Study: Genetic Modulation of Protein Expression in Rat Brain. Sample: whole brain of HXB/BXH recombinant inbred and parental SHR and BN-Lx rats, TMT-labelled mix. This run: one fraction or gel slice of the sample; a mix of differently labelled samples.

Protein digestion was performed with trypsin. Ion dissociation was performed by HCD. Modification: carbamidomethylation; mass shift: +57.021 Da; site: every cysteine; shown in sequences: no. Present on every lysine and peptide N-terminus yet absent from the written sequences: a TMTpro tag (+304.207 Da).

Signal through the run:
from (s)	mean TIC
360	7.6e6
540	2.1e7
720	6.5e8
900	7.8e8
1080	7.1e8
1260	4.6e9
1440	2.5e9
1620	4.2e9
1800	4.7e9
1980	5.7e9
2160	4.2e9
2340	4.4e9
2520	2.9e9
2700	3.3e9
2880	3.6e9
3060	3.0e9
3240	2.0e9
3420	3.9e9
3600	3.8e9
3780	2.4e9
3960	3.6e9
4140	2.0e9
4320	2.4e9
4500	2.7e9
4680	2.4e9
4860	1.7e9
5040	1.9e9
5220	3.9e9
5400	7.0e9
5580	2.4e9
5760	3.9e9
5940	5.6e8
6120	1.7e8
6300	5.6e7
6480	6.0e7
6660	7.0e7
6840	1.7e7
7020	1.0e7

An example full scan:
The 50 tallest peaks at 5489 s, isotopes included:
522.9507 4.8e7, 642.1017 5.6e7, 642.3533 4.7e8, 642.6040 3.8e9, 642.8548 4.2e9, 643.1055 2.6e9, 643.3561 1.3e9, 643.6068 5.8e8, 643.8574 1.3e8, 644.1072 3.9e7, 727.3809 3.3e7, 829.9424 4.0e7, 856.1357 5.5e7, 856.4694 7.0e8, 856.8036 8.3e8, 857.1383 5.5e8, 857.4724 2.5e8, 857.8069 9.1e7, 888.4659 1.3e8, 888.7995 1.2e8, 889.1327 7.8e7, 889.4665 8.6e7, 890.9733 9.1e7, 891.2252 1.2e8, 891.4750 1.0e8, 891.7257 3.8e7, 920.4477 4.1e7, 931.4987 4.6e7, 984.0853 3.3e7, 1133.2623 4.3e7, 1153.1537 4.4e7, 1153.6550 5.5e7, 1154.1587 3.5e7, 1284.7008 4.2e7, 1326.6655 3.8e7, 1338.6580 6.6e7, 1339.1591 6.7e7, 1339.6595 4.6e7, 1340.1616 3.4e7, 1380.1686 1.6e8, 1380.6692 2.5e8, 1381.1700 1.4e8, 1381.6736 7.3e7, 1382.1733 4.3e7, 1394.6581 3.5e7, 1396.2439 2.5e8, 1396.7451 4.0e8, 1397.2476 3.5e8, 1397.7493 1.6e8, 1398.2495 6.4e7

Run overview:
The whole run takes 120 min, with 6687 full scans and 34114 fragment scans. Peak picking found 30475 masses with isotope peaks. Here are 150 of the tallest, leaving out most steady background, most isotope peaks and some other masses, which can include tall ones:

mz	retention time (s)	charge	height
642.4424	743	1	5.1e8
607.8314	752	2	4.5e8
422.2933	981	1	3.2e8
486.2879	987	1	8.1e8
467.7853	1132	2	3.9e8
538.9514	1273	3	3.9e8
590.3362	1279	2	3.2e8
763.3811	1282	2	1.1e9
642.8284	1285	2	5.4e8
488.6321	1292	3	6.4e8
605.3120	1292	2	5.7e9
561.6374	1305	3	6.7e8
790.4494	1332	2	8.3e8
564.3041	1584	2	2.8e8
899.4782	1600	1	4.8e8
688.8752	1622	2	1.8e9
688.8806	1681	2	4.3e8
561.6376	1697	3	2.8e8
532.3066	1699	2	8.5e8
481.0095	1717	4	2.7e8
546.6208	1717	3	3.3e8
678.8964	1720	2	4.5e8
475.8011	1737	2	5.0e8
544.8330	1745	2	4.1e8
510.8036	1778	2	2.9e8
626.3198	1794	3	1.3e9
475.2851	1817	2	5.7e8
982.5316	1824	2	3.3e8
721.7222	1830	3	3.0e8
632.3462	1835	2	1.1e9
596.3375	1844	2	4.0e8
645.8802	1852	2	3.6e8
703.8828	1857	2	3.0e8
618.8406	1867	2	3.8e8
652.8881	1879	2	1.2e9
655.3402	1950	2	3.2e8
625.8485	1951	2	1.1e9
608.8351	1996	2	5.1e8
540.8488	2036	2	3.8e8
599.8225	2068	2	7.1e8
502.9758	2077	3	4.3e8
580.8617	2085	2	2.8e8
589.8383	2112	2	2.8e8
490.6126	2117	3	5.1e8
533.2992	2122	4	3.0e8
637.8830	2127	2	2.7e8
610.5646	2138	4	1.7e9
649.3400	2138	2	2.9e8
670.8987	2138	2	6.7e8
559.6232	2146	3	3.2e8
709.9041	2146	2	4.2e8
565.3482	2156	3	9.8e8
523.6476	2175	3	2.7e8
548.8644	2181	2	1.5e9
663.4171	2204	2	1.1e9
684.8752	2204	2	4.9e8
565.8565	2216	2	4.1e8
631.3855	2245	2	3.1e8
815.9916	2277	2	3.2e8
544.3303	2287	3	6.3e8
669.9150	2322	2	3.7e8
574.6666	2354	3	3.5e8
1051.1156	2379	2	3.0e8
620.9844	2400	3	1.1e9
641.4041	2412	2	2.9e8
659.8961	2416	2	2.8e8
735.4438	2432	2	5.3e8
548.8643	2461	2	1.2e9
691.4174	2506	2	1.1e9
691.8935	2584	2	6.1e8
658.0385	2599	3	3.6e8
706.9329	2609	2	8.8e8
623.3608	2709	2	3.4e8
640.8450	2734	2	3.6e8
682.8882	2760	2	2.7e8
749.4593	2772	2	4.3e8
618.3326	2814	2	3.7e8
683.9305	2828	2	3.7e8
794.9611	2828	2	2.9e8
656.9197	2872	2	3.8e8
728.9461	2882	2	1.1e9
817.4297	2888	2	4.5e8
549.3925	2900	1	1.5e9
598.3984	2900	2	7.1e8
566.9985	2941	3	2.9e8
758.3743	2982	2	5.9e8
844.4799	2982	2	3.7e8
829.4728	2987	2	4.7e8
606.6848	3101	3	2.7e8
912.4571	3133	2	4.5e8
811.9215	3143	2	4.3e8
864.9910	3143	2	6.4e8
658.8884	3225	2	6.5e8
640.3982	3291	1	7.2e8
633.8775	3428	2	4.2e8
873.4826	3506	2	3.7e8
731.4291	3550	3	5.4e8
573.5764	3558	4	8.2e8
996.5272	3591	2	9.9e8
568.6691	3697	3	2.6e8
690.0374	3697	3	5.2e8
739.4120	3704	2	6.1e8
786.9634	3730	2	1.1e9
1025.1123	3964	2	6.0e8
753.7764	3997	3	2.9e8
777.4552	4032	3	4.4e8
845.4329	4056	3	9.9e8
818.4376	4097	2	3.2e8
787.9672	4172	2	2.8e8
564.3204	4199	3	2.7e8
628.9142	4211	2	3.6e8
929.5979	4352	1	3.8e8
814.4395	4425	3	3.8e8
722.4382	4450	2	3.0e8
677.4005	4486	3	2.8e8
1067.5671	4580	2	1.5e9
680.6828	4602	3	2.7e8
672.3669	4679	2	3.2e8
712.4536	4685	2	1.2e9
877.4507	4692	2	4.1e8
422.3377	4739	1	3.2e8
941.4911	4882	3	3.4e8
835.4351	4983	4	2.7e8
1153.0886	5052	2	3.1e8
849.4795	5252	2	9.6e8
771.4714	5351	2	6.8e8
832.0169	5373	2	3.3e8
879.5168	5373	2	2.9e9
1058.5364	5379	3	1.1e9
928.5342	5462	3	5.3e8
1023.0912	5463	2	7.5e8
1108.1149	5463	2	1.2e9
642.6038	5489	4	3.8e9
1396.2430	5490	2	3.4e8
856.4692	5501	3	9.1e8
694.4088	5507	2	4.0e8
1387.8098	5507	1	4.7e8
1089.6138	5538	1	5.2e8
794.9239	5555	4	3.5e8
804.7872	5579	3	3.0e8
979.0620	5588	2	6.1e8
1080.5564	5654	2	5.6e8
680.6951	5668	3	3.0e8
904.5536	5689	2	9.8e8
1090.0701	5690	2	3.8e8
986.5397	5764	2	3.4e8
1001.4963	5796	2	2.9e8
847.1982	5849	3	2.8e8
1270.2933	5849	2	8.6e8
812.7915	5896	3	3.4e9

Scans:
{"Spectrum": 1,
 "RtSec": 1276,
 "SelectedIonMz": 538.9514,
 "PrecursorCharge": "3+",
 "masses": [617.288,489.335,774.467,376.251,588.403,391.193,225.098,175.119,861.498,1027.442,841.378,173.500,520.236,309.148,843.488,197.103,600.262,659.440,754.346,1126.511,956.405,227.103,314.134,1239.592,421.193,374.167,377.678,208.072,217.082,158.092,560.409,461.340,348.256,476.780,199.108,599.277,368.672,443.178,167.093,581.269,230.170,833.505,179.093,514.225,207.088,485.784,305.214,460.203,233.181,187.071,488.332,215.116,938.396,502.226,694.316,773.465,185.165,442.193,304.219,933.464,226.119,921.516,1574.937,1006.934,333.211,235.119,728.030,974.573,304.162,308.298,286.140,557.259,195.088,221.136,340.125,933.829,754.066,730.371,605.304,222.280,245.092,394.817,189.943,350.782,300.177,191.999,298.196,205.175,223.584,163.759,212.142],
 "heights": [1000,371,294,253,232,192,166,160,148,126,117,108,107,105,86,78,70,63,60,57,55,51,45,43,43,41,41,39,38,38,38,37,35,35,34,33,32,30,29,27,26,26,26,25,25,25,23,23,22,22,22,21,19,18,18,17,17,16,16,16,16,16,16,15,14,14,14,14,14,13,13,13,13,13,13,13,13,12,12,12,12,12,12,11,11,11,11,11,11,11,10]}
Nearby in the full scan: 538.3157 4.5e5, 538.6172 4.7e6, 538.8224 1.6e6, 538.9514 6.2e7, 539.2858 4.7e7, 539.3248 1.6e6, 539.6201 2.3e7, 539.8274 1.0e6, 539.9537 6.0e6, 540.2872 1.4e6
Interpretation: ALVADSHPESER (prob. 99%)
From: Spectrin beta chain (Sptbn1, A6JQC5)
Identified fragments: 617.29 -> y5+; 489.34 -> b2+; 774.47 -> b5+; 376.25 -> b1+; 588.40 -> b3+; 391.19 -> y3+; 225.10 -> internal SH; 175.12 -> y1+; 861.50 -> b6+; 1027.44 -> y9+; 841.38 -> y7+; 520.24 -> y4+; 309.15 -> y5++; 843.49 -> b6-H2O+; 197.10 -> internal SH-CO; 600.26 -> y5-NH3+; 659.44 -> b4+; 754.35 -> y6+; 1126.51 -> y10+; 956.41 -> y8+; 227.10 -> internal PE; 314.13 -> internal PES; 1239.59 -> y11+; 421.19 -> y7++; 374.17 -> y3-NH3+; 377.68 -> y6++; 217.08 -> internal ES; 158.09 -> y1-NH3+; 560.41 -> a3+; 461.34 -> a2+; 348.26 -> a1+; 199.11 -> internal PE-CO; 599.28 -> y5-H2O+; 368.67 -> y6-H2O++; 443.18 -> internal PESE; 833.51 -> a6+; 514.23 -> y9++; 207.09 -> internal SH-H2O; 305.21 -> tag ion; 187.07 -> internal AD; 938.40 -> y8-H2O+; 502.23 -> y4-H2O+; 235.12 -> internal HP; 304.16 -> y2+; 286.14 -> internal VAD; 340.13 -> internal DSH

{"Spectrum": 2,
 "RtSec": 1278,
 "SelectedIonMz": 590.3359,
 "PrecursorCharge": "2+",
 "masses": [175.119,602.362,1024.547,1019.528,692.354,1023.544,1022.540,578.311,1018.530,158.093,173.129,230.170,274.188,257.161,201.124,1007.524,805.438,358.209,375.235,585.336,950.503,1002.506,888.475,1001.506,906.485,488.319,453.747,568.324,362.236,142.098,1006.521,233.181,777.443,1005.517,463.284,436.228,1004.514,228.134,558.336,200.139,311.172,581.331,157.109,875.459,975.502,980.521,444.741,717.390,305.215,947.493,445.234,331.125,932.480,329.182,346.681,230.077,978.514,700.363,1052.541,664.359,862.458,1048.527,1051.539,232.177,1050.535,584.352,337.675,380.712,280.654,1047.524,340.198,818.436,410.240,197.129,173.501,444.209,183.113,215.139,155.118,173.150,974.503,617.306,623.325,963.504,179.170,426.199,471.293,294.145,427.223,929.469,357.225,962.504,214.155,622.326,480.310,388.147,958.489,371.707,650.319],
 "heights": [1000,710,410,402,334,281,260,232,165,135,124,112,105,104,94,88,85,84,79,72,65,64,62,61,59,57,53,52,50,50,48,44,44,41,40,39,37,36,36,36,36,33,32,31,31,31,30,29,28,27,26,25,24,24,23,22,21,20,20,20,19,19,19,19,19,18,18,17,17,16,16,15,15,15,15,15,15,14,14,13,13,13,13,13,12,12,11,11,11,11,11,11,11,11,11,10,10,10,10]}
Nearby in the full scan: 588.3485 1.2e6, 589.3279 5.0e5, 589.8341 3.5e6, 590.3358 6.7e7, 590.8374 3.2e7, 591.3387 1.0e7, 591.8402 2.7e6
Interpretation: GTDNITVR (prob. 99%)
From: Limbic system-associated membrane protein (Lsamp, Q62813)
Identified fragments: 175.12 -> y1+; 602.36 -> y5+; 692.35 -> b4+; 578.31 -> b3+; 158.09 -> y1-NH3+; 173.13 -> internal TV-CO; 274.19 -> y2+; 257.16 -> y2-NH3+; 201.12 -> internal TV; 805.44 -> b5+; 358.21 -> y3-NH3+; 375.24 -> y3+; 585.34 -> y5-NH3+; 888.48 -> b6-H2O+; 906.49 -> b6+; 488.32 -> y4+; 362.24 -> b1+; 777.44 -> a5+; 463.28 -> b2+; 228.13 -> internal NI; 200.14 -> internal NI-CO; 311.17 -> internal NIT-H2O; 581.33 -> precursor-H2O++; 157.11 -> y1-H2O+; 717.39 -> y6+; 305.22 -> tag ion; 331.13 -> internal TDN; 329.18 -> internal NIT; 230.08 -> internal DN; 700.36 -> y6-NH3+; 664.36 -> a4+; 584.35 -> y5-H2O+; 818.44 -> y7+; 197.13 -> internal IT-H2O; 444.21 -> internal TDNI; 183.11 -> internal TV-H2O; 215.14 -> internal IT; 471.29 -> y4-NH3+; 357.23 -> y3-H2O+

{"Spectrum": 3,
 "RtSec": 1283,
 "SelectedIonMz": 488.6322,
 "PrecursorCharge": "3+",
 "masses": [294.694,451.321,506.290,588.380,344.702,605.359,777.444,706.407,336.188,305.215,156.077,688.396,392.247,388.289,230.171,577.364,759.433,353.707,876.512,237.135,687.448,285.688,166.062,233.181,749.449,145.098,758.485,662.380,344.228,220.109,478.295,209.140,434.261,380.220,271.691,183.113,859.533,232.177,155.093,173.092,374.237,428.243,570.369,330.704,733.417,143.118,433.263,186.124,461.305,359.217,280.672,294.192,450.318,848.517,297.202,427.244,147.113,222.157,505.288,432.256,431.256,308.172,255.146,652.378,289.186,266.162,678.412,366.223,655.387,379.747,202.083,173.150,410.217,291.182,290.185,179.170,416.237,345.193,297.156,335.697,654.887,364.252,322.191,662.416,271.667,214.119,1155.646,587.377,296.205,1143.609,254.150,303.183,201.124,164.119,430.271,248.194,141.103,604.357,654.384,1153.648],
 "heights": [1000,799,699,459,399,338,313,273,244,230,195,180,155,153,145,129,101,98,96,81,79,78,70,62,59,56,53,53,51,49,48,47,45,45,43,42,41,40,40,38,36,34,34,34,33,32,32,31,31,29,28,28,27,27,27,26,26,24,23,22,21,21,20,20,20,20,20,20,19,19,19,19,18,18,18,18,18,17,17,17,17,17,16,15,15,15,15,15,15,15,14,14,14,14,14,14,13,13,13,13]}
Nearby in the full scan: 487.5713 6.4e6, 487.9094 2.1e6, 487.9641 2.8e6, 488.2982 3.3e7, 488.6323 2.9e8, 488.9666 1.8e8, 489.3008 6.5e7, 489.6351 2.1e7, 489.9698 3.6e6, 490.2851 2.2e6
Interpretation: SNVTAVHK (prob. 99%)
From: Isocitrate dehydrogenase [NAD] subunit alpha, mitochondrial (Idh3a, Q99NA5)
Identified fragments: 294.69 -> y2++; 451.32 -> y1+; 506.29 -> b2+; 588.38 -> y2+; 605.36 -> b3+; 777.44 -> b5+; 706.41 -> b4+; 305.22 -> tag ion; 688.40 -> b4-H2O+; 392.25 -> b1+; 577.36 -> a3+; 759.43 -> b5-H2O+; 876.51 -> b6+; 237.14 -> internal VH; 687.45 -> y3+; 749.45 -> a5+; 145.10 -> internal TA-CO; 758.49 -> y4+; 344.23 -> y3++; 478.30 -> a2+; 209.14 -> internal VH-CO; 183.11 -> internal VT-H2O; 859.53 -> y5+; 173.09 -> internal TA; 570.37 -> y2-H2O+; 186.12 -> internal NV-CO; 848.52 -> a6+; 308.17 -> internal AVH; 678.41 -> a4+; 379.75 -> y4++; 364.25 -> a1+; 214.12 -> internal NV; 201.12 -> internal VT; 430.27 -> y5++

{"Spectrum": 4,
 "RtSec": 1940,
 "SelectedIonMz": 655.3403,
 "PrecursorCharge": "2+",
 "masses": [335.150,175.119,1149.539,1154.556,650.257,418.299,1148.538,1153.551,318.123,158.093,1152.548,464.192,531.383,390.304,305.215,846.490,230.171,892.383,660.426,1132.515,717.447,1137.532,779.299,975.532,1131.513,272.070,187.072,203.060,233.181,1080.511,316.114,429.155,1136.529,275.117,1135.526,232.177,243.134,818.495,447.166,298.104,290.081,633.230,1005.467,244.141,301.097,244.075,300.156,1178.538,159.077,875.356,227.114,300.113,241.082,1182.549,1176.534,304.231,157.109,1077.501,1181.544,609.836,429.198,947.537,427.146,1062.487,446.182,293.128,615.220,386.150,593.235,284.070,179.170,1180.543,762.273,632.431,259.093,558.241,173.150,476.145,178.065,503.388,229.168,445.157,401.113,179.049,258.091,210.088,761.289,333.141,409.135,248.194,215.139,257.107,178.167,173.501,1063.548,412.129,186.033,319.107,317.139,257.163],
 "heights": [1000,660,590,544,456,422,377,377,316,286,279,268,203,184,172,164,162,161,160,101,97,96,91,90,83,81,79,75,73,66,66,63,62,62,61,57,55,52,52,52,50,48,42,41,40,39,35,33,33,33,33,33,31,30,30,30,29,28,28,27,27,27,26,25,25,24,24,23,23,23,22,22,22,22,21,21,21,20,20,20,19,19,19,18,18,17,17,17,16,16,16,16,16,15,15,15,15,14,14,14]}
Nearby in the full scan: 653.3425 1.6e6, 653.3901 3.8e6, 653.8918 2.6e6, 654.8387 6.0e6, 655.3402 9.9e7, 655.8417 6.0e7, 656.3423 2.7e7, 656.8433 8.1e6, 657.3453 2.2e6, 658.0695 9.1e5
Interpretation: LLEGEECR (prob. 99%)
From: Neurofilament heavy polypeptide (Nefh, P16884) (or a close relative)
Identified fragments: 335.15 -> y2+; 175.12 -> y1+; 650.26 -> y5+; 418.30 -> b1+; 318.12 -> y2-NH3+; 158.09 -> y1-NH3+; 464.19 -> y3+; 531.38 -> b2+; 390.30 -> a1+; 305.22 -> tag ion; 846.49 -> b5+; 892.38 -> y7+; 660.43 -> b3+; 717.45 -> b4+; 779.30 -> y6+; 975.53 -> b6+; 272.07 -> internal EC-H2O; 187.07 -> internal EG; 316.11 -> internal EGE; 243.13 -> internal LE; 818.50 -> a5+; 447.17 -> y3-NH3+; 298.10 -> internal EGE-H2O; 290.08 -> internal EC; 633.23 -> y5-NH3+; 300.16 -> internal LEG; 159.08 -> internal EG-CO; 875.36 -> y7-NH3+; 241.08 -> internal EE-H2O; 157.11 -> y1-H2O+; 429.20 -> internal LEGE; 947.54 -> a6+; 446.18 -> y3-H2O+; 593.24 -> y4+; 762.27 -> y6-NH3+; 632.43 -> a3+; 259.09 -> internal EE; 476.15 -> internal GEEC; 503.39 -> a2+; 445.16 -> internal EGEE; 761.29 -> y6-H2O+; 215.14 -> internal LE-CO; 317.14 -> y2-H2O+

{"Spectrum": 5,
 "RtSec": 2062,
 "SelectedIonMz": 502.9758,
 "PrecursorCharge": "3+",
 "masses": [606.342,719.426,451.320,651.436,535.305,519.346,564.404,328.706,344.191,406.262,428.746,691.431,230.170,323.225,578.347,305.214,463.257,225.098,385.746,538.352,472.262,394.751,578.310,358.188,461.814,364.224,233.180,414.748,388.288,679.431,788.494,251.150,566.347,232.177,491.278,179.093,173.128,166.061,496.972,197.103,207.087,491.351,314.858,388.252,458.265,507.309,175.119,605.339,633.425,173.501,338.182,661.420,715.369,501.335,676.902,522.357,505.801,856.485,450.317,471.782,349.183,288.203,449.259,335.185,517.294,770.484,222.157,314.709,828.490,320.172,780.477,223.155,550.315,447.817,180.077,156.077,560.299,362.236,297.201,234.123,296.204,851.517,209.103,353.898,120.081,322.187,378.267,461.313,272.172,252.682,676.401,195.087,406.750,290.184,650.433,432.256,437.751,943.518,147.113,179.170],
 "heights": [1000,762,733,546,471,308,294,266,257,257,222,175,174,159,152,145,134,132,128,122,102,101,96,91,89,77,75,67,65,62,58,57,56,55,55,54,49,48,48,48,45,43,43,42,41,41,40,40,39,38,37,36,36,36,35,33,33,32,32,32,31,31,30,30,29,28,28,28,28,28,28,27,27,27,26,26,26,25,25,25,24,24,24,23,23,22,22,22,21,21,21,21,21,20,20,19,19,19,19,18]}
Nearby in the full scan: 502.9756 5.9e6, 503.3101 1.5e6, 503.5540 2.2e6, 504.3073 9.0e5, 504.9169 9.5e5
Interpretation: TIHAELSK (prob. 99%)
From: Peptidyl-prolyl cis-trans isomerase FKBP8 (Fkbp8, Q3B7U9)
Identified fragments: 451.32 -> y1+; 651.44 -> y3+; 519.35 -> b2+; 328.71 -> b3++; 406.26 -> b1+; 428.75 -> b5++; 305.21 -> tag ion; 538.35 -> y2+; 364.22 -> b4++; 496.97 -> precursor-H2O+++; 491.35 -> a2+; 633.43 -> y3-H2O+; 501.34 -> b2-H2O+; 856.49 -> b5+; 828.49 -> a5+; 780.48 -> y4+; 851.52 -> y5+; 322.19 -> internal IHA; 378.27 -> a1+

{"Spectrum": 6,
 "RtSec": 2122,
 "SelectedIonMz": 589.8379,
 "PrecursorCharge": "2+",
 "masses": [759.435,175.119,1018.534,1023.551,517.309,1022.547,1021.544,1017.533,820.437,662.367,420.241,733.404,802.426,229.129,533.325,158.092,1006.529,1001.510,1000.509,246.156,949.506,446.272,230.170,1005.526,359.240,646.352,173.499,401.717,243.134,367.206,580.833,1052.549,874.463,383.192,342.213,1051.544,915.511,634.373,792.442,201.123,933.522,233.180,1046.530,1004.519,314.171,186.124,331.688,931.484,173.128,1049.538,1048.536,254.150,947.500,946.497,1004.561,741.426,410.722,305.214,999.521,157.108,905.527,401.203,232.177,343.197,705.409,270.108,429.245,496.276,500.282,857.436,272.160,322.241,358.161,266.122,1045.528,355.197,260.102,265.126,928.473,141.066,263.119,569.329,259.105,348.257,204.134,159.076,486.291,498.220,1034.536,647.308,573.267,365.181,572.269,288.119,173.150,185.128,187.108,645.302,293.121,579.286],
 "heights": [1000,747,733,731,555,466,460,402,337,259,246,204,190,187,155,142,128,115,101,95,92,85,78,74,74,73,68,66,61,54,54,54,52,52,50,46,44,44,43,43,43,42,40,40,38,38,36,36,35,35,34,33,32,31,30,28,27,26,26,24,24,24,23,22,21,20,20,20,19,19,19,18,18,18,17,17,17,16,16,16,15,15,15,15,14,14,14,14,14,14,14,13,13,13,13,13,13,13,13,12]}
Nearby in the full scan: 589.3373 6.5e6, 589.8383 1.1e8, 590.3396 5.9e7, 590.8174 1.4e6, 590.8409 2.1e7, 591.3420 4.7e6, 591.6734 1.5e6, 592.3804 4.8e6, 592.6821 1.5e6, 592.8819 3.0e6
Interpretation: DLEASIAR (prob. 99%)
From: Cytoplasmic dynein 1 heavy chain 1 (Dync1h1, P38650)
Identified fragments: 759.44 -> y7+; 175.12 -> y1+; 517.31 -> y5+; 820.44 -> b5+; 662.37 -> b3+; 420.24 -> b1+; 733.40 -> b4+; 802.43 -> b5-H2O+; 229.13 -> y2-NH3+; 533.33 -> b2+; 158.09 -> y1-NH3+; 246.16 -> y2+; 446.27 -> y4+; 359.24 -> y3+; 646.35 -> y6+; 243.13 -> internal LE; 580.83 -> precursor-H2O++; 342.21 -> y3-NH3+; 915.51 -> b6-H2O+; 634.37 -> a3+; 792.44 -> a5+; 201.12 -> internal SI; 933.52 -> b6+; 314.17 -> internal LEA; 173.13 -> internal SI-CO; 254.15 -> internal ASI-H2O; 1004.56 -> b7+; 741.43 -> y7-H2O+; 305.21 -> tag ion; 157.11 -> y1-H2O+; 905.53 -> a6+; 401.20 -> internal LEAS; 343.20 -> internal ASIA; 705.41 -> a4+; 270.11 -> internal EAS-H2O; 429.25 -> y4-NH3+; 500.28 -> y5-NH3+; 272.16 -> internal ASI; 141.07 -> internal AS-H2O; 159.08 -> internal AS; 288.12 -> internal EAS; 185.13 -> internal IA

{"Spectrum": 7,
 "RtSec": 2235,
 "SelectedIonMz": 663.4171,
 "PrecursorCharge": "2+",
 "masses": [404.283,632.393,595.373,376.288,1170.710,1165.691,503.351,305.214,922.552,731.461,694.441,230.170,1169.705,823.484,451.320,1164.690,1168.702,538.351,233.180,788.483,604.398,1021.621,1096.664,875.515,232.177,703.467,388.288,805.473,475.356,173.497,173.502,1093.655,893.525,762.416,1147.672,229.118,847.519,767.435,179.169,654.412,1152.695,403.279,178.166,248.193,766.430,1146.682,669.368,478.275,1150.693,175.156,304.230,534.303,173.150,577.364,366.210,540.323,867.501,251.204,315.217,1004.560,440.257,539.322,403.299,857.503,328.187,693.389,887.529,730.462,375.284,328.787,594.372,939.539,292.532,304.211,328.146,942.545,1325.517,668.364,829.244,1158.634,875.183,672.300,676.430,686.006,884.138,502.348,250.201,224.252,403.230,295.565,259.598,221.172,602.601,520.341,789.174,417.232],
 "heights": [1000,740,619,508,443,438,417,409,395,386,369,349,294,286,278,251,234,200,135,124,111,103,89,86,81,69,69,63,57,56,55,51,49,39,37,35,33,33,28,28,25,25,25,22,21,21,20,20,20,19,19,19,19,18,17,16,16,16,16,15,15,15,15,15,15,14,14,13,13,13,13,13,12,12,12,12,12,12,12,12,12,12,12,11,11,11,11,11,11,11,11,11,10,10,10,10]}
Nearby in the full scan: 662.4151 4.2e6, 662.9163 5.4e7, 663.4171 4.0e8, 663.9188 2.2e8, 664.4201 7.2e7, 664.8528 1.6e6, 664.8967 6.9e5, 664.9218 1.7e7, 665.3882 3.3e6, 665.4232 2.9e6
Interpretation: VVEVGSK (prob. 99%)
From: Pyruvate kinase PKM (Pkm, P11980)
Identified fragments: 404.28 -> b1+; 632.39 -> b3+; 595.37 -> y3+; 376.29 -> a1+; 503.35 -> b2+; 305.21 -> tag ion; 922.55 -> y6+; 731.46 -> b4+; 694.44 -> y4+; 823.48 -> y5+; 451.32 -> y1+; 538.35 -> y2+; 788.48 -> b5+; 604.40 -> a3+; 875.52 -> b6+; 703.47 -> a4+; 805.47 -> y5-H2O+; 475.36 -> a2+; 229.12 -> internal VE; 847.52 -> a6+; 654.41 -> precursor-H2O++; 577.36 -> y3-H2O+; 857.50 -> b6-H2O+; 328.19 -> internal VEV; 676.43 -> y4-H2O+; 520.34 -> y2-H2O+

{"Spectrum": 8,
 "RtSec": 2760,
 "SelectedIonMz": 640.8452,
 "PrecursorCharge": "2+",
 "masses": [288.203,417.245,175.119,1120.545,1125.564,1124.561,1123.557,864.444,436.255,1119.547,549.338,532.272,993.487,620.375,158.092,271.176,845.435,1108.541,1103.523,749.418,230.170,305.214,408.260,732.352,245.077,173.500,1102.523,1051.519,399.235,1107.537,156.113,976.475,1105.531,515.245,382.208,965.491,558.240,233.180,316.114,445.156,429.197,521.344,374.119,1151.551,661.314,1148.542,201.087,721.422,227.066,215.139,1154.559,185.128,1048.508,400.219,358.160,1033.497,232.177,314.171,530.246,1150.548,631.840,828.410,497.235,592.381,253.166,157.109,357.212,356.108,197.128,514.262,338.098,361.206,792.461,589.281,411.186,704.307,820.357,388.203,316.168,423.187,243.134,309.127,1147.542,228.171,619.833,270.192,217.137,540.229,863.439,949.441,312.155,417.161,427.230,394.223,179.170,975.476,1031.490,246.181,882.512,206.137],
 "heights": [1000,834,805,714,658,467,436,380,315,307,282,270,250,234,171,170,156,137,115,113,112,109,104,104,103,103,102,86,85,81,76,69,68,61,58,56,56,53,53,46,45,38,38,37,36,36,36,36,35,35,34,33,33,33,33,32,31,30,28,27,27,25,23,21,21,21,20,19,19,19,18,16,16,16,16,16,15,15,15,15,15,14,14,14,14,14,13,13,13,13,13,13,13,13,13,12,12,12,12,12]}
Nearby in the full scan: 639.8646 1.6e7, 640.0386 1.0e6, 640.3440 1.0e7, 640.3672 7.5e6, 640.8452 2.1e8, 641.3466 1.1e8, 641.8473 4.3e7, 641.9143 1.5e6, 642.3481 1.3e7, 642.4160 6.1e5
Interpretation: MLAEDELR (prob. 99%)
From: ADP-ribosylation factor 1 (Arf1, P84079) (or a close relative)
Identified fragments: 288.20 -> y2+; 417.25 -> y3+; 175.12 -> y1+; 864.44 -> b5+; 436.26 -> b1+; 549.34 -> b2+; 532.27 -> y4+; 993.49 -> b6+; 620.38 -> b3+; 158.09 -> y1-NH3+; 271.18 -> y2-NH3+; 845.44 -> y7+; 749.42 -> b4+; 305.21 -> tag ion; 408.26 -> a1+; 732.35 -> y6+; 245.08 -> internal ED; 399.24 -> y3-H2O+; 515.25 -> y4-NH3+; 965.49 -> a6+; 316.11 -> internal AED; 445.16 -> internal AEDE; 429.20 -> internal LAED; 521.34 -> a2+; 374.12 -> internal EDE; 661.31 -> y5+; 201.09 -> internal AE; 721.42 -> a4+; 227.07 -> internal ED-H2O; 215.14 -> internal EL-CO; 185.13 -> internal LA; 400.22 -> y3-NH3+; 358.16 -> internal DEL; 314.17 -> internal LAE; 631.84 -> precursor-H2O++; 828.41 -> y7-NH3+; 592.38 -> a3+; 157.11 -> y1-H2O+; 356.11 -> internal EDE-H2O; 514.26 -> y4-H2O+; 243.13 -> internal EL; 270.19 -> y2-H2O+; 975.48 -> b6-H2O+

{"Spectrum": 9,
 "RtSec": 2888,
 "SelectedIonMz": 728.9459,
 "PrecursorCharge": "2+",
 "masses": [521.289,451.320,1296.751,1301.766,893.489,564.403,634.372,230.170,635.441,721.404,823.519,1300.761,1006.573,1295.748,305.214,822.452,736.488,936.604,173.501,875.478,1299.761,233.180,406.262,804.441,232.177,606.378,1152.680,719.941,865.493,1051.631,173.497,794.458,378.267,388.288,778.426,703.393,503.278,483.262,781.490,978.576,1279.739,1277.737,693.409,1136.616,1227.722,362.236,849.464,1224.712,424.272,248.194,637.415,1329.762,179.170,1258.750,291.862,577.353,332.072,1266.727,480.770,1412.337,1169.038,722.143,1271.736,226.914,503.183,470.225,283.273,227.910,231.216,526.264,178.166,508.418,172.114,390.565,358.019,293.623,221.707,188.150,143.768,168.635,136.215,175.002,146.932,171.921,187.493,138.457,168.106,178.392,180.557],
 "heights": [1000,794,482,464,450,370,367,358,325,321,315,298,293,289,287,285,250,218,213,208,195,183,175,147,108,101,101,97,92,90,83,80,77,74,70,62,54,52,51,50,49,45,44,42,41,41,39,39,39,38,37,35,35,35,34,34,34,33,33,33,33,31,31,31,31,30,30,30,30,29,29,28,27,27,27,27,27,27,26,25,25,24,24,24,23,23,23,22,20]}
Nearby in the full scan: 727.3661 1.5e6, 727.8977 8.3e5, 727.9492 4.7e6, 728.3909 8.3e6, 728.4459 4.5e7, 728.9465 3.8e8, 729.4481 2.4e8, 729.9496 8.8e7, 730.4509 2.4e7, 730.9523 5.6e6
Interpretation: TDISTALK (prob. 99%)
From: Neurofilament medium polypeptide (Nefm, P12839)
Identified fragments: 521.29 -> b2+; 451.32 -> y1+; 893.49 -> b6+; 564.40 -> y2+; 634.37 -> b3+; 635.44 -> y3+; 721.40 -> b4+; 823.52 -> y5+; 1006.57 -> b7+; 305.21 -> tag ion; 822.45 -> b5+; 736.49 -> y4+; 936.60 -> y6+; 875.48 -> b6-H2O+; 406.26 -> b1+; 804.44 -> b5-H2O+; 606.38 -> a3+; 719.94 -> precursor-H2O++; 865.49 -> a6+; 1051.63 -> y7+; 794.46 -> a5+; 378.27 -> a1+; 703.39 -> b4-H2O+; 503.28 -> b2-H2O+; 978.58 -> a7+; 693.41 -> a4+

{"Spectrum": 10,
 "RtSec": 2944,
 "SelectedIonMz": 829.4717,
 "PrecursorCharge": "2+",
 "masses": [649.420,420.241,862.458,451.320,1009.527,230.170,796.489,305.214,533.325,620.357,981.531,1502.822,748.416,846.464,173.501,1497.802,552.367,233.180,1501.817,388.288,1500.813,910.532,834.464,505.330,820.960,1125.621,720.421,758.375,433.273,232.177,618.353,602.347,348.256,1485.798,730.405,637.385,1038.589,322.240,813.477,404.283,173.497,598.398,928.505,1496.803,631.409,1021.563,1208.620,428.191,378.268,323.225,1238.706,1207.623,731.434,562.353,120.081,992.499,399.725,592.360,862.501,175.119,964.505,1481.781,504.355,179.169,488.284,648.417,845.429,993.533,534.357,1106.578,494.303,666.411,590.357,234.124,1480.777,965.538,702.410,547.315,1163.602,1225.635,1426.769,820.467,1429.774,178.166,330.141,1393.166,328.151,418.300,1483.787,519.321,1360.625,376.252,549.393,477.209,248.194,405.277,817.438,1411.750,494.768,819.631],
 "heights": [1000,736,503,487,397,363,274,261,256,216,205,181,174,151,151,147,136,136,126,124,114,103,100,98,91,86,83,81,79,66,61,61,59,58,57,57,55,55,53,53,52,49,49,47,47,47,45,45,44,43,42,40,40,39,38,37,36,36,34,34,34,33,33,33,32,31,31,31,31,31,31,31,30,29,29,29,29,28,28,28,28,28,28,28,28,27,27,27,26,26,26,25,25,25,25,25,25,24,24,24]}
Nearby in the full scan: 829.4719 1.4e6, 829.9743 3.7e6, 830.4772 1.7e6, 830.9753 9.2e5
Interpretation: DISQNFPTK (prob. 99%)
From: UDP-glucose:glycoprotein glucosyltransferase 1 (Uggt1, Q9JLA3)
Identified fragments: 649.42 -> y3+; 420.24 -> b1+; 862.46 -> b5+; 451.32 -> y1+; 1009.53 -> b6+; 796.49 -> y4+; 305.21 -> tag ion; 533.33 -> b2+; 620.36 -> b3+; 981.53 -> a6+; 748.42 -> b4+; 552.37 -> y2+; 910.53 -> y5+; 834.46 -> a5+; 505.33 -> a2+; 820.96 -> precursor-NH3++; 1125.62 -> y7+; 720.42 -> a4+; 602.35 -> b3-H2O+; 730.41 -> b4-H2O+; 1038.59 -> y6+; 631.41 -> y3-H2O+; 1021.56 -> y6-NH3+; 1208.62 -> b8+ 13C; 1238.71 -> y8+; 1207.62 -> b8+; 120.08 -> immonium F; 992.50 -> b6-NH3+; 592.36 -> a3+; 845.43 -> b5-NH3+; 534.36 -> y2-H2O+; 1106.58 -> b7+; 820.47 -> precursor-H2O++; 330.14 -> internal SQN; 477.21 -> internal SQNF

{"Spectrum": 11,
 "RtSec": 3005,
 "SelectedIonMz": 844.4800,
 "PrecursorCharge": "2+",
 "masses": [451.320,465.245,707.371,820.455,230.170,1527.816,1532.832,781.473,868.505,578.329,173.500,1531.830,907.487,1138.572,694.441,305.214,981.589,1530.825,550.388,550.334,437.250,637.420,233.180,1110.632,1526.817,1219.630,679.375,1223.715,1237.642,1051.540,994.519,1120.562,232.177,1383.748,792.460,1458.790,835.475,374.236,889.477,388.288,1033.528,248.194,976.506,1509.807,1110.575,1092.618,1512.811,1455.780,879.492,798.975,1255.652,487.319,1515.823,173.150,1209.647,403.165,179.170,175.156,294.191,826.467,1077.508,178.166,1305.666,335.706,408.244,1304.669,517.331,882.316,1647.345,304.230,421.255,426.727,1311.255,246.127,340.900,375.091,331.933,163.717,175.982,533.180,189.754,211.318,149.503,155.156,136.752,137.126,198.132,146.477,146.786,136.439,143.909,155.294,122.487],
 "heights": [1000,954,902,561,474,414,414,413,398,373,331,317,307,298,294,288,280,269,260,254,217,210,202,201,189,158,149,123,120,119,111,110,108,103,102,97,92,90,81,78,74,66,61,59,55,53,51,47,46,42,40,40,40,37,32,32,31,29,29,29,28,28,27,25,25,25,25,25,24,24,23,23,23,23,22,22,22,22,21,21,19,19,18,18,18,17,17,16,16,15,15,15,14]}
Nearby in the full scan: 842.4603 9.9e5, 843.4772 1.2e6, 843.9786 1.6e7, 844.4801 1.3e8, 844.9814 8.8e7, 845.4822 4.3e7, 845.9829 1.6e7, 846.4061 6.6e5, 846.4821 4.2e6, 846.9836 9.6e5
Interpretation: CIELSSGSVK (prob. 99%)
From: Sodium/potassium-transporting ATPase subunit alpha-3 (Atp1a3, P06687)
Identified fragments: 451.32 -> y1+; 465.25 -> b1+; 707.37 -> b3+; 820.46 -> b4+; 781.47 -> y5+; 868.51 -> y6+; 578.33 -> b2+; 907.49 -> b5+; 1138.57 -> b8+; 694.44 -> y4+; 305.21 -> tag ion; 981.59 -> y7+; 550.39 -> y2+; 550.33 -> a2+; 437.25 -> a1+; 637.42 -> y3+; 1110.63 -> y8+; 1219.63 -> b9-H2O+; 679.38 -> a3+; 1223.72 -> y9+; 1237.64 -> b9+; 1051.54 -> b7+; 994.52 -> b6+; 1120.56 -> b8-H2O+; 792.46 -> a4+; 835.48 -> precursor-H2O++; 889.48 -> b5-H2O+; 1033.53 -> b7-H2O+; 976.51 -> b6-H2O+; 1110.58 -> a8+; 1092.62 -> y8-H2O+; 879.49 -> a5+; 1209.65 -> a9+

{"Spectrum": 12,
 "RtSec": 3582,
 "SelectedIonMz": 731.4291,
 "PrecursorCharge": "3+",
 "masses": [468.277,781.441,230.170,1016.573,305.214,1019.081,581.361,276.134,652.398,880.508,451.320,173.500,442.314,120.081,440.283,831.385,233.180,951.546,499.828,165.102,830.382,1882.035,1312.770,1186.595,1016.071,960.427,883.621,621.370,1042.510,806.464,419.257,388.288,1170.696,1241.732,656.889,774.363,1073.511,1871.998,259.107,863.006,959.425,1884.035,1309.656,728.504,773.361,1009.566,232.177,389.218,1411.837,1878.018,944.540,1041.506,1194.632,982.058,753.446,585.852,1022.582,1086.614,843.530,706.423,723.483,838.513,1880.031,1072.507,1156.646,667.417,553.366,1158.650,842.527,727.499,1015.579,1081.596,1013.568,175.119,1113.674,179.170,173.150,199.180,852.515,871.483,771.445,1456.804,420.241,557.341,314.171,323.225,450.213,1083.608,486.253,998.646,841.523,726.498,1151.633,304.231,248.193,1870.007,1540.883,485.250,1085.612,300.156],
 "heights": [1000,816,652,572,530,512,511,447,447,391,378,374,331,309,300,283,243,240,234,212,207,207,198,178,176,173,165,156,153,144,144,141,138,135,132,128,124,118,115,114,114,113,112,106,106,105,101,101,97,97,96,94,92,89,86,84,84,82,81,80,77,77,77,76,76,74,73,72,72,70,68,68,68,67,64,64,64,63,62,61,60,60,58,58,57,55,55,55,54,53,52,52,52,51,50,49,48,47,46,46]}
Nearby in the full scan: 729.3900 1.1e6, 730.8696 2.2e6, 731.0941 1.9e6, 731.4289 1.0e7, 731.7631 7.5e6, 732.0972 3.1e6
Interpretation: YLAEVAAGDDKK (prob. 99%)
From: 14-3-3 protein zeta/delta (Ywhaz, P63102)
Identified fragments: 468.28 -> b1+; 781.44 -> b4+; 305.21 -> tag ion; 581.36 -> b2+; 652.40 -> b3+; 880.51 -> b5+; 451.32 -> y1+; 442.31 -> y2++; 440.28 -> a1+; 951.55 -> b6+; 499.83 -> y3++; 1312.77 -> y7+; 883.62 -> y2+; 621.37 -> y6++; 806.46 -> y10++; 1170.70 -> y5+; 1241.73 -> y6+; 656.89 -> y7++; 863.01 -> y11++; 1309.66 -> b10+; 1411.84 -> y8+; 1194.63 -> b9+; 753.45 -> a4+; 585.85 -> y5++; 1022.58 -> b7+; 706.42 -> y8++; 553.37 -> a2+; 1113.67 -> y4+; 852.52 -> a5+; 871.48 -> b11++; 557.34 -> y4++; 314.17 -> internal LAE; 998.65 -> y3+; 1540.88 -> y9+; 300.16 -> internal AEV

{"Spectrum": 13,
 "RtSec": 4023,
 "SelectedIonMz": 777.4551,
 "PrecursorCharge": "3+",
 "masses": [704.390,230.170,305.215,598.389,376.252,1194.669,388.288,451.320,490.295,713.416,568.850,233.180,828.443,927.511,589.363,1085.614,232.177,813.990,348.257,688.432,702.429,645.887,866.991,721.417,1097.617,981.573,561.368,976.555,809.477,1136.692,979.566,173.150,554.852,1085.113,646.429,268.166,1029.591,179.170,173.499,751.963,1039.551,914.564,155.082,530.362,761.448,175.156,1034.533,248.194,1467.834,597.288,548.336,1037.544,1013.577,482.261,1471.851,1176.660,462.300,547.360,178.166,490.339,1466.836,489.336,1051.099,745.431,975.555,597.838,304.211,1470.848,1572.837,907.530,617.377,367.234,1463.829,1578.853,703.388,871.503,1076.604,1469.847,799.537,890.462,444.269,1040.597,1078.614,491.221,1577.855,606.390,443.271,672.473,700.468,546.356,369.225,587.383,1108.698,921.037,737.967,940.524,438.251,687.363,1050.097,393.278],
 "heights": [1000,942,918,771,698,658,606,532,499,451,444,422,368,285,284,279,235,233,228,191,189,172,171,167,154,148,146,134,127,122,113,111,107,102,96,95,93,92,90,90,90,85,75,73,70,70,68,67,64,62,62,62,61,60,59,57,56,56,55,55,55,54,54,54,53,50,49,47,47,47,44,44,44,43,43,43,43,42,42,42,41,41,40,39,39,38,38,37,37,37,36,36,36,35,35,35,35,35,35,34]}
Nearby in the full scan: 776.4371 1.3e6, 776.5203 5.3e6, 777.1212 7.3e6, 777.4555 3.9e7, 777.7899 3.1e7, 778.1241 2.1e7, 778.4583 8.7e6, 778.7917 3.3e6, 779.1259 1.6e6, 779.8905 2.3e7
Interpretation: ANVDKPGLVDDFK (prob. 99%)
From: ATP synthase peripheral stalk subunit d, mitochondrial (Atp5pd, P31399)
Identified fragments: 704.39 -> b4+; 305.22 -> tag ion; 598.39 -> y2+; 376.25 -> b1+; 1194.67 -> y8+; 451.32 -> y1+; 490.30 -> b2+; 713.42 -> y3+; 568.85 -> b5++; 828.44 -> y4+; 927.51 -> y5+; 589.36 -> b3+; 813.99 -> y9++; 348.26 -> a1+; 702.43 -> b8++; 645.89 -> b7++; 866.99 -> b11++; 1097.62 -> y7+; 561.37 -> a3+; 809.48 -> b10++; 1136.69 -> b5+; 268.17 -> internal PGL; 751.96 -> b9++; 155.08 -> internal PG; 530.36 -> internal KP; 761.45 -> internal NVDK; 597.29 -> internal PGLVDD; 548.34 -> internal DK; 482.26 -> internal PGLVD; 1176.66 -> y8-H2O+; 462.30 -> a2+; 597.84 -> y8++; 617.38 -> b6++; 367.23 -> internal PGLV; 871.50 -> y10++; 1040.60 -> y6+; 700.47 -> internal KPGL; 587.38 -> internal KPG; 1108.70 -> a5+; 921.04 -> y11++; 940.52 -> b12++; 687.36 -> b4-NH3+

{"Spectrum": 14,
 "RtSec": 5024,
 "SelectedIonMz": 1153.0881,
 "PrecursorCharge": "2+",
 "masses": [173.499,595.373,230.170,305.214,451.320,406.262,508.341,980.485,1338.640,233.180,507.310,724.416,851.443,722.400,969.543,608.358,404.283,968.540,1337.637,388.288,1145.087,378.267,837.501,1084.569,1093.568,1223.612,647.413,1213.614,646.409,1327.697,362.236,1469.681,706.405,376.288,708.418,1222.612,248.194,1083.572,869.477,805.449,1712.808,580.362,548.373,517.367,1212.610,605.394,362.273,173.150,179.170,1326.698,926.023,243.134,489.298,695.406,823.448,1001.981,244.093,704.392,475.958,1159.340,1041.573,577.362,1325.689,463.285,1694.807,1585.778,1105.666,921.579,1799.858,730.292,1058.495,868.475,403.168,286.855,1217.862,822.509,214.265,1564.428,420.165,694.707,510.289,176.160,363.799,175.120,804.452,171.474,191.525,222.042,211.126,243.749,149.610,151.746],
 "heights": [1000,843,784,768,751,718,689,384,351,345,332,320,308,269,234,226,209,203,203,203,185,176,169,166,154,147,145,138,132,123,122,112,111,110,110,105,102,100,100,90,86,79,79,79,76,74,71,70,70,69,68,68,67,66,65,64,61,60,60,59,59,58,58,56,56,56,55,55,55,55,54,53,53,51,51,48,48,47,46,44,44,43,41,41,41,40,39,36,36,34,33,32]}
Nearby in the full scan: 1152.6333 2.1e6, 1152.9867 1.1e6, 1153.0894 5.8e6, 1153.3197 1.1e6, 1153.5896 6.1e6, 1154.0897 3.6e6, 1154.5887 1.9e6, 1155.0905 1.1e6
Interpretation: TTTNEELEDMLESGK (prob. 99%)
From: Syntaxin-1B (Stx1b, P61265)
Identified fragments: 595.37 -> y3+; 305.21 -> tag ion; 451.32 -> y1+; 406.26 -> b1+; 508.34 -> y2+; 980.49 -> b6+; 507.31 -> b2+; 724.42 -> y4+; 851.44 -> b5+; 722.40 -> b4+; 969.54 -> y6+ 13C; 608.36 -> b3+; 968.54 -> y6+; 1337.64 -> b9+; 378.27 -> a1+; 837.50 -> y5+; 1093.57 -> b7+; 1223.61 -> b8+ 13C; 706.41 -> y4-H2O+; 1222.61 -> b8+; 1083.57 -> y7+; 580.36 -> a3+; 1212.61 -> y8+; 1326.70 -> y9+ 13C; 243.13 -> internal EL; 489.30 -> b2-H2O+; 823.45 -> a5+; 244.09 -> internal NE; 704.39 -> b4-H2O+; 577.36 -> y3-H2O+; 1325.69 -> y9+

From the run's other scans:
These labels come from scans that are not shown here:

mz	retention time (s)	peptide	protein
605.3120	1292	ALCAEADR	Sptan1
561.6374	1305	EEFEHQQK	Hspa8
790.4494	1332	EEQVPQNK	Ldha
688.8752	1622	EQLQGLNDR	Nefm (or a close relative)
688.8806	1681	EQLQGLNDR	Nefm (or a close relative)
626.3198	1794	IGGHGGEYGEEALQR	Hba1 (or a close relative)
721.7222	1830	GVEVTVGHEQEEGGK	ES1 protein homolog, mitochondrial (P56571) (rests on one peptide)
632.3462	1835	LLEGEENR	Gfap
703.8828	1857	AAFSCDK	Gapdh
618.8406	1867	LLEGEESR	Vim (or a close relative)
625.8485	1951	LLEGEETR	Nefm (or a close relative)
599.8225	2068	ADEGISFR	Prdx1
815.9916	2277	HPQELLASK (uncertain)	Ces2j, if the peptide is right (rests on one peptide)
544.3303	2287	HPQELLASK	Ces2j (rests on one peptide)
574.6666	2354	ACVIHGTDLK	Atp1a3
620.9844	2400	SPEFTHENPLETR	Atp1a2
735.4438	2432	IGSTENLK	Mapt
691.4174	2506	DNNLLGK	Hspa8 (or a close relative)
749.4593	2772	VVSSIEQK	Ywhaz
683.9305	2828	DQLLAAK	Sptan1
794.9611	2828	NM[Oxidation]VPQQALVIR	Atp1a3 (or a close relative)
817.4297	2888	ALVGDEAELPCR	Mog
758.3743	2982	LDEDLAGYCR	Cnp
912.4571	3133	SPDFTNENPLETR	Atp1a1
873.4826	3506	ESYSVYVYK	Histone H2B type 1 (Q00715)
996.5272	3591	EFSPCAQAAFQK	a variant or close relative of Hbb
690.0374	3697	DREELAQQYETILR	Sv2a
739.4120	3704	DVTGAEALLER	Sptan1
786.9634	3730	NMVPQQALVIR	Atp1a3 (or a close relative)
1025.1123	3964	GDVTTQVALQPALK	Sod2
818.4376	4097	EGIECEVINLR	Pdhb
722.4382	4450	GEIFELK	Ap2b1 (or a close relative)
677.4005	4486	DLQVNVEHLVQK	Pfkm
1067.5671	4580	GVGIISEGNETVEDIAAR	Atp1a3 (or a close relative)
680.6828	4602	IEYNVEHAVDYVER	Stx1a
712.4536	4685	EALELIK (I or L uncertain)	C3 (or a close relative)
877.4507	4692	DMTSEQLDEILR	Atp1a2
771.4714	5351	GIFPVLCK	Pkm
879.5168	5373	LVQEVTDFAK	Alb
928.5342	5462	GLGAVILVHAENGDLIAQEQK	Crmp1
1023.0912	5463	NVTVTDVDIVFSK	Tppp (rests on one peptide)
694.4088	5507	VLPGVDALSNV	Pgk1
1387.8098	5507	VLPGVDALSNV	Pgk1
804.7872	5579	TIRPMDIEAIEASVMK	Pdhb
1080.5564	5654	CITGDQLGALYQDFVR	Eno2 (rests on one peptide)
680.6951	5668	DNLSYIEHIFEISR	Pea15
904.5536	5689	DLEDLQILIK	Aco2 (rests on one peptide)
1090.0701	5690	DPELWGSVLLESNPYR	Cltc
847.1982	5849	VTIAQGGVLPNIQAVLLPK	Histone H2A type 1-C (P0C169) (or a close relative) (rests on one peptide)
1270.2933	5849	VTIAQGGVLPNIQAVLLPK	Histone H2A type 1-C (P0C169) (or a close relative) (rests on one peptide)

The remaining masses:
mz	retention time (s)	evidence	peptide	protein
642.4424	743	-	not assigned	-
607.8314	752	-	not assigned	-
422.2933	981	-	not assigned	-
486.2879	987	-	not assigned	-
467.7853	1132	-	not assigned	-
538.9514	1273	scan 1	ALVADSHPESER	Sptbn1
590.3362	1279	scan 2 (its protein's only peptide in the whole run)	GTDNITVR	Lsamp (rests on one peptide)
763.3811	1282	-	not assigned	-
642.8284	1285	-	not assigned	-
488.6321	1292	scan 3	SNVTAVHK	Idh3a
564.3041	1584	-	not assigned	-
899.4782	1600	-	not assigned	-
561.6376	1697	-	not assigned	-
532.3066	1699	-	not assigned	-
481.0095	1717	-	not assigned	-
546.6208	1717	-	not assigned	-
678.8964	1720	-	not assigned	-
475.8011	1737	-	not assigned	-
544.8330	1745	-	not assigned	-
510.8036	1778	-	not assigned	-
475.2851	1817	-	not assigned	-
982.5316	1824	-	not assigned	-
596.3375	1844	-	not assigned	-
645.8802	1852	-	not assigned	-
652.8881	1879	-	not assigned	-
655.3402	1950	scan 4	LLEGEECR	Nefh (or a close relative)
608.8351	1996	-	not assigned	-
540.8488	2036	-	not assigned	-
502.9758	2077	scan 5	TIHAELSK	Fkbp8
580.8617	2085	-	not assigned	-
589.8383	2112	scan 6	DLEASIAR	Dync1h1
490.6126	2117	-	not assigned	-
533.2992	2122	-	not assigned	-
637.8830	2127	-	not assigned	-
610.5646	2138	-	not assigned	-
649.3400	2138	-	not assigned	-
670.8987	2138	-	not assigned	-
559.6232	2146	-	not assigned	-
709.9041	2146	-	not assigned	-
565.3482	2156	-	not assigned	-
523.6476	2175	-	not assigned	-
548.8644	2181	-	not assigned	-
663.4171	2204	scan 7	VVEVGSK	Pkm
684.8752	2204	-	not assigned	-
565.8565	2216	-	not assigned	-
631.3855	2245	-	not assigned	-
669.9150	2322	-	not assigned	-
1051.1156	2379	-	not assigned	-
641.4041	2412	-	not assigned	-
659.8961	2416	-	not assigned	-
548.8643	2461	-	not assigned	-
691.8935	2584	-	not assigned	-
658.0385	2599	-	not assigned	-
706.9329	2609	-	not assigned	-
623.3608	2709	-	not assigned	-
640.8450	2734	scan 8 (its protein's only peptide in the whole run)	MLAEDELR	Arf1 (or a close relative) (rests on one peptide)
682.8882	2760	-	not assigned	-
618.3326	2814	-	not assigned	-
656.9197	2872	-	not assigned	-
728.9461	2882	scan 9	TDISTALK	Nefm
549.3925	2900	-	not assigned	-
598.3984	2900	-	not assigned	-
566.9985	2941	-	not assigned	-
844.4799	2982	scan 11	CIELSSGSVK	Atp1a3
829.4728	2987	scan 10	DISQNFPTK	Uggt1
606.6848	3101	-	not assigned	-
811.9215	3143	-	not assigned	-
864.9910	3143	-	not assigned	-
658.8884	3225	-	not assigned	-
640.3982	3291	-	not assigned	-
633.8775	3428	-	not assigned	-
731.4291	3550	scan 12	YLAEVAAGDDKK	Ywhaz
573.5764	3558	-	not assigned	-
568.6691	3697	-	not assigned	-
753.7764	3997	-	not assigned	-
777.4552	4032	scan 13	ANVDKPGLVDDFK	Atp5pd
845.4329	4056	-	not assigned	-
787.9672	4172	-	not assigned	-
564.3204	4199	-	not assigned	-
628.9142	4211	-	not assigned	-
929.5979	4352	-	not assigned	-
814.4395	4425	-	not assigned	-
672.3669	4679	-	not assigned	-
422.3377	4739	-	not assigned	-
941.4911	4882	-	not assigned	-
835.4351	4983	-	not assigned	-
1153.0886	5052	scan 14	TTTNEELEDMLESGK	Stx1b
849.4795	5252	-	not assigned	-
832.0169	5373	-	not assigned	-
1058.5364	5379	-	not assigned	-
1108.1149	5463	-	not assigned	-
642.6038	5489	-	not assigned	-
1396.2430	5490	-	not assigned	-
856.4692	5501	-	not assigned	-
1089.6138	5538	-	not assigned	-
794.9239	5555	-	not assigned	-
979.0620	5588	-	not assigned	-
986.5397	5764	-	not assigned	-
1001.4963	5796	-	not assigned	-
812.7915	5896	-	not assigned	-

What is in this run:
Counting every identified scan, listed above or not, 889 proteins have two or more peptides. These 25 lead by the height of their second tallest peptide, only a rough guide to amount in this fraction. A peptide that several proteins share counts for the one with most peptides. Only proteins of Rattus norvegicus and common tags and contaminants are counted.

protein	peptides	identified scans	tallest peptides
Actin, cytoplasmic 2 (Actg1, P63259) (or a close relative)	8	119	1.4e9 1.1e9 4.0e8
Sodium/potassium-transporting ATPase subunit alpha-3 (Atp1a3, P06687)	14	109	1.5e9 1.1e9 4.9e8
Neurofilament medium polypeptide (Nefm, P12839)	12	48	1.8e9 1.1e9 1.1e9
Pyruvate kinase PKM (Pkm, P11980)	7	19	1.1e9 6.8e8 1.4e8
Heat shock cognate 71 kDa protein (Hspa8, P63018)	10	74	1.1e9 6.7e8 3.5e8
Spectrin alpha chain, non-erythrocytic 1 (Sptan1, P16086)	28	64	5.7e9 6.1e8 3.9e8
14-3-3 protein zeta/delta (Ywhaz, P63102)	6	15	5.4e8 4.3e8 1.7e7
Sodium/potassium-transporting ATPase subunit alpha-2 (Atp1a2, P06686)	4	61	1.1e9 4.1e8 9.1e6
Phosphoglycerate kinase 1 (Pgk1, P16617)	3	7	4.1e8 4.0e8 6.7e6
Pyruvate dehydrogenase E1 component subunit beta, mitochondrial (Pdhb, P49432)	4	23	3.2e8 3.0e8 8.1e7
Myelin-oligodendrocyte glycoprotein (Mog, Q63345)	4	18	4.5e8 2.5e8 3.7e7
Superoxide dismutase [Mn], mitochondrial (Sod2, P07895)	3	12	6.0e8 2.5e8 3.3e6
Clathrin heavy chain 1 (Cltc, P11442)	10	37	3.8e8 2.3e8 1.4e8
Serotransferrin (Tf, P12346)	6	14	2.4e8 1.8e8 1.8e7
Spectrin beta chain, non-erythrocytic 2 (Sptbn2, Q9QWN8)	13	33	2.3e8 1.7e8 3.0e7
Dihydropyrimidinase-related protein 2 (Dpysl2, P47942)	6	34	2.7e8 1.6e8 1.0e8
Glyceraldehyde-3-phosphate dehydrogenase (Gapdh, P04797)	5	12	3.0e8 1.6e8 6.2e6
Dihydropyrimidinase-related protein 1 (Crmp1, Q62950)	3	10	5.3e8 1.6e8 1.7e7
Hemoglobin subunit beta (Hbb, A0ABK0L3J9)	5	36	9.9e8 1.5e8 2.7e7
Microtubule-associated protein 2 (Map2, P15146)	10	31	1.8e8 1.4e8 1.3e8
Vimentin (Vim, P31000)	5	21	3.8e8 1.4e8 2.0e7
Calcium/calmodulin-dependent protein kinase type II subunit beta (Camk2b, P08413)	5	21	2.3e8 1.4e8 1.8e7
Contactin-1 (Cntn1, Q63198)	7	17	2.1e8 1.4e8 1.1e7
Dynamin-1 (Dnm1, P21575)	8	43	2.5e8 1.3e8 7.4e7
Microtubule-associated protein 1B (Map1b, P15205)	14	32	1.4e8 1.3e8 6.8e7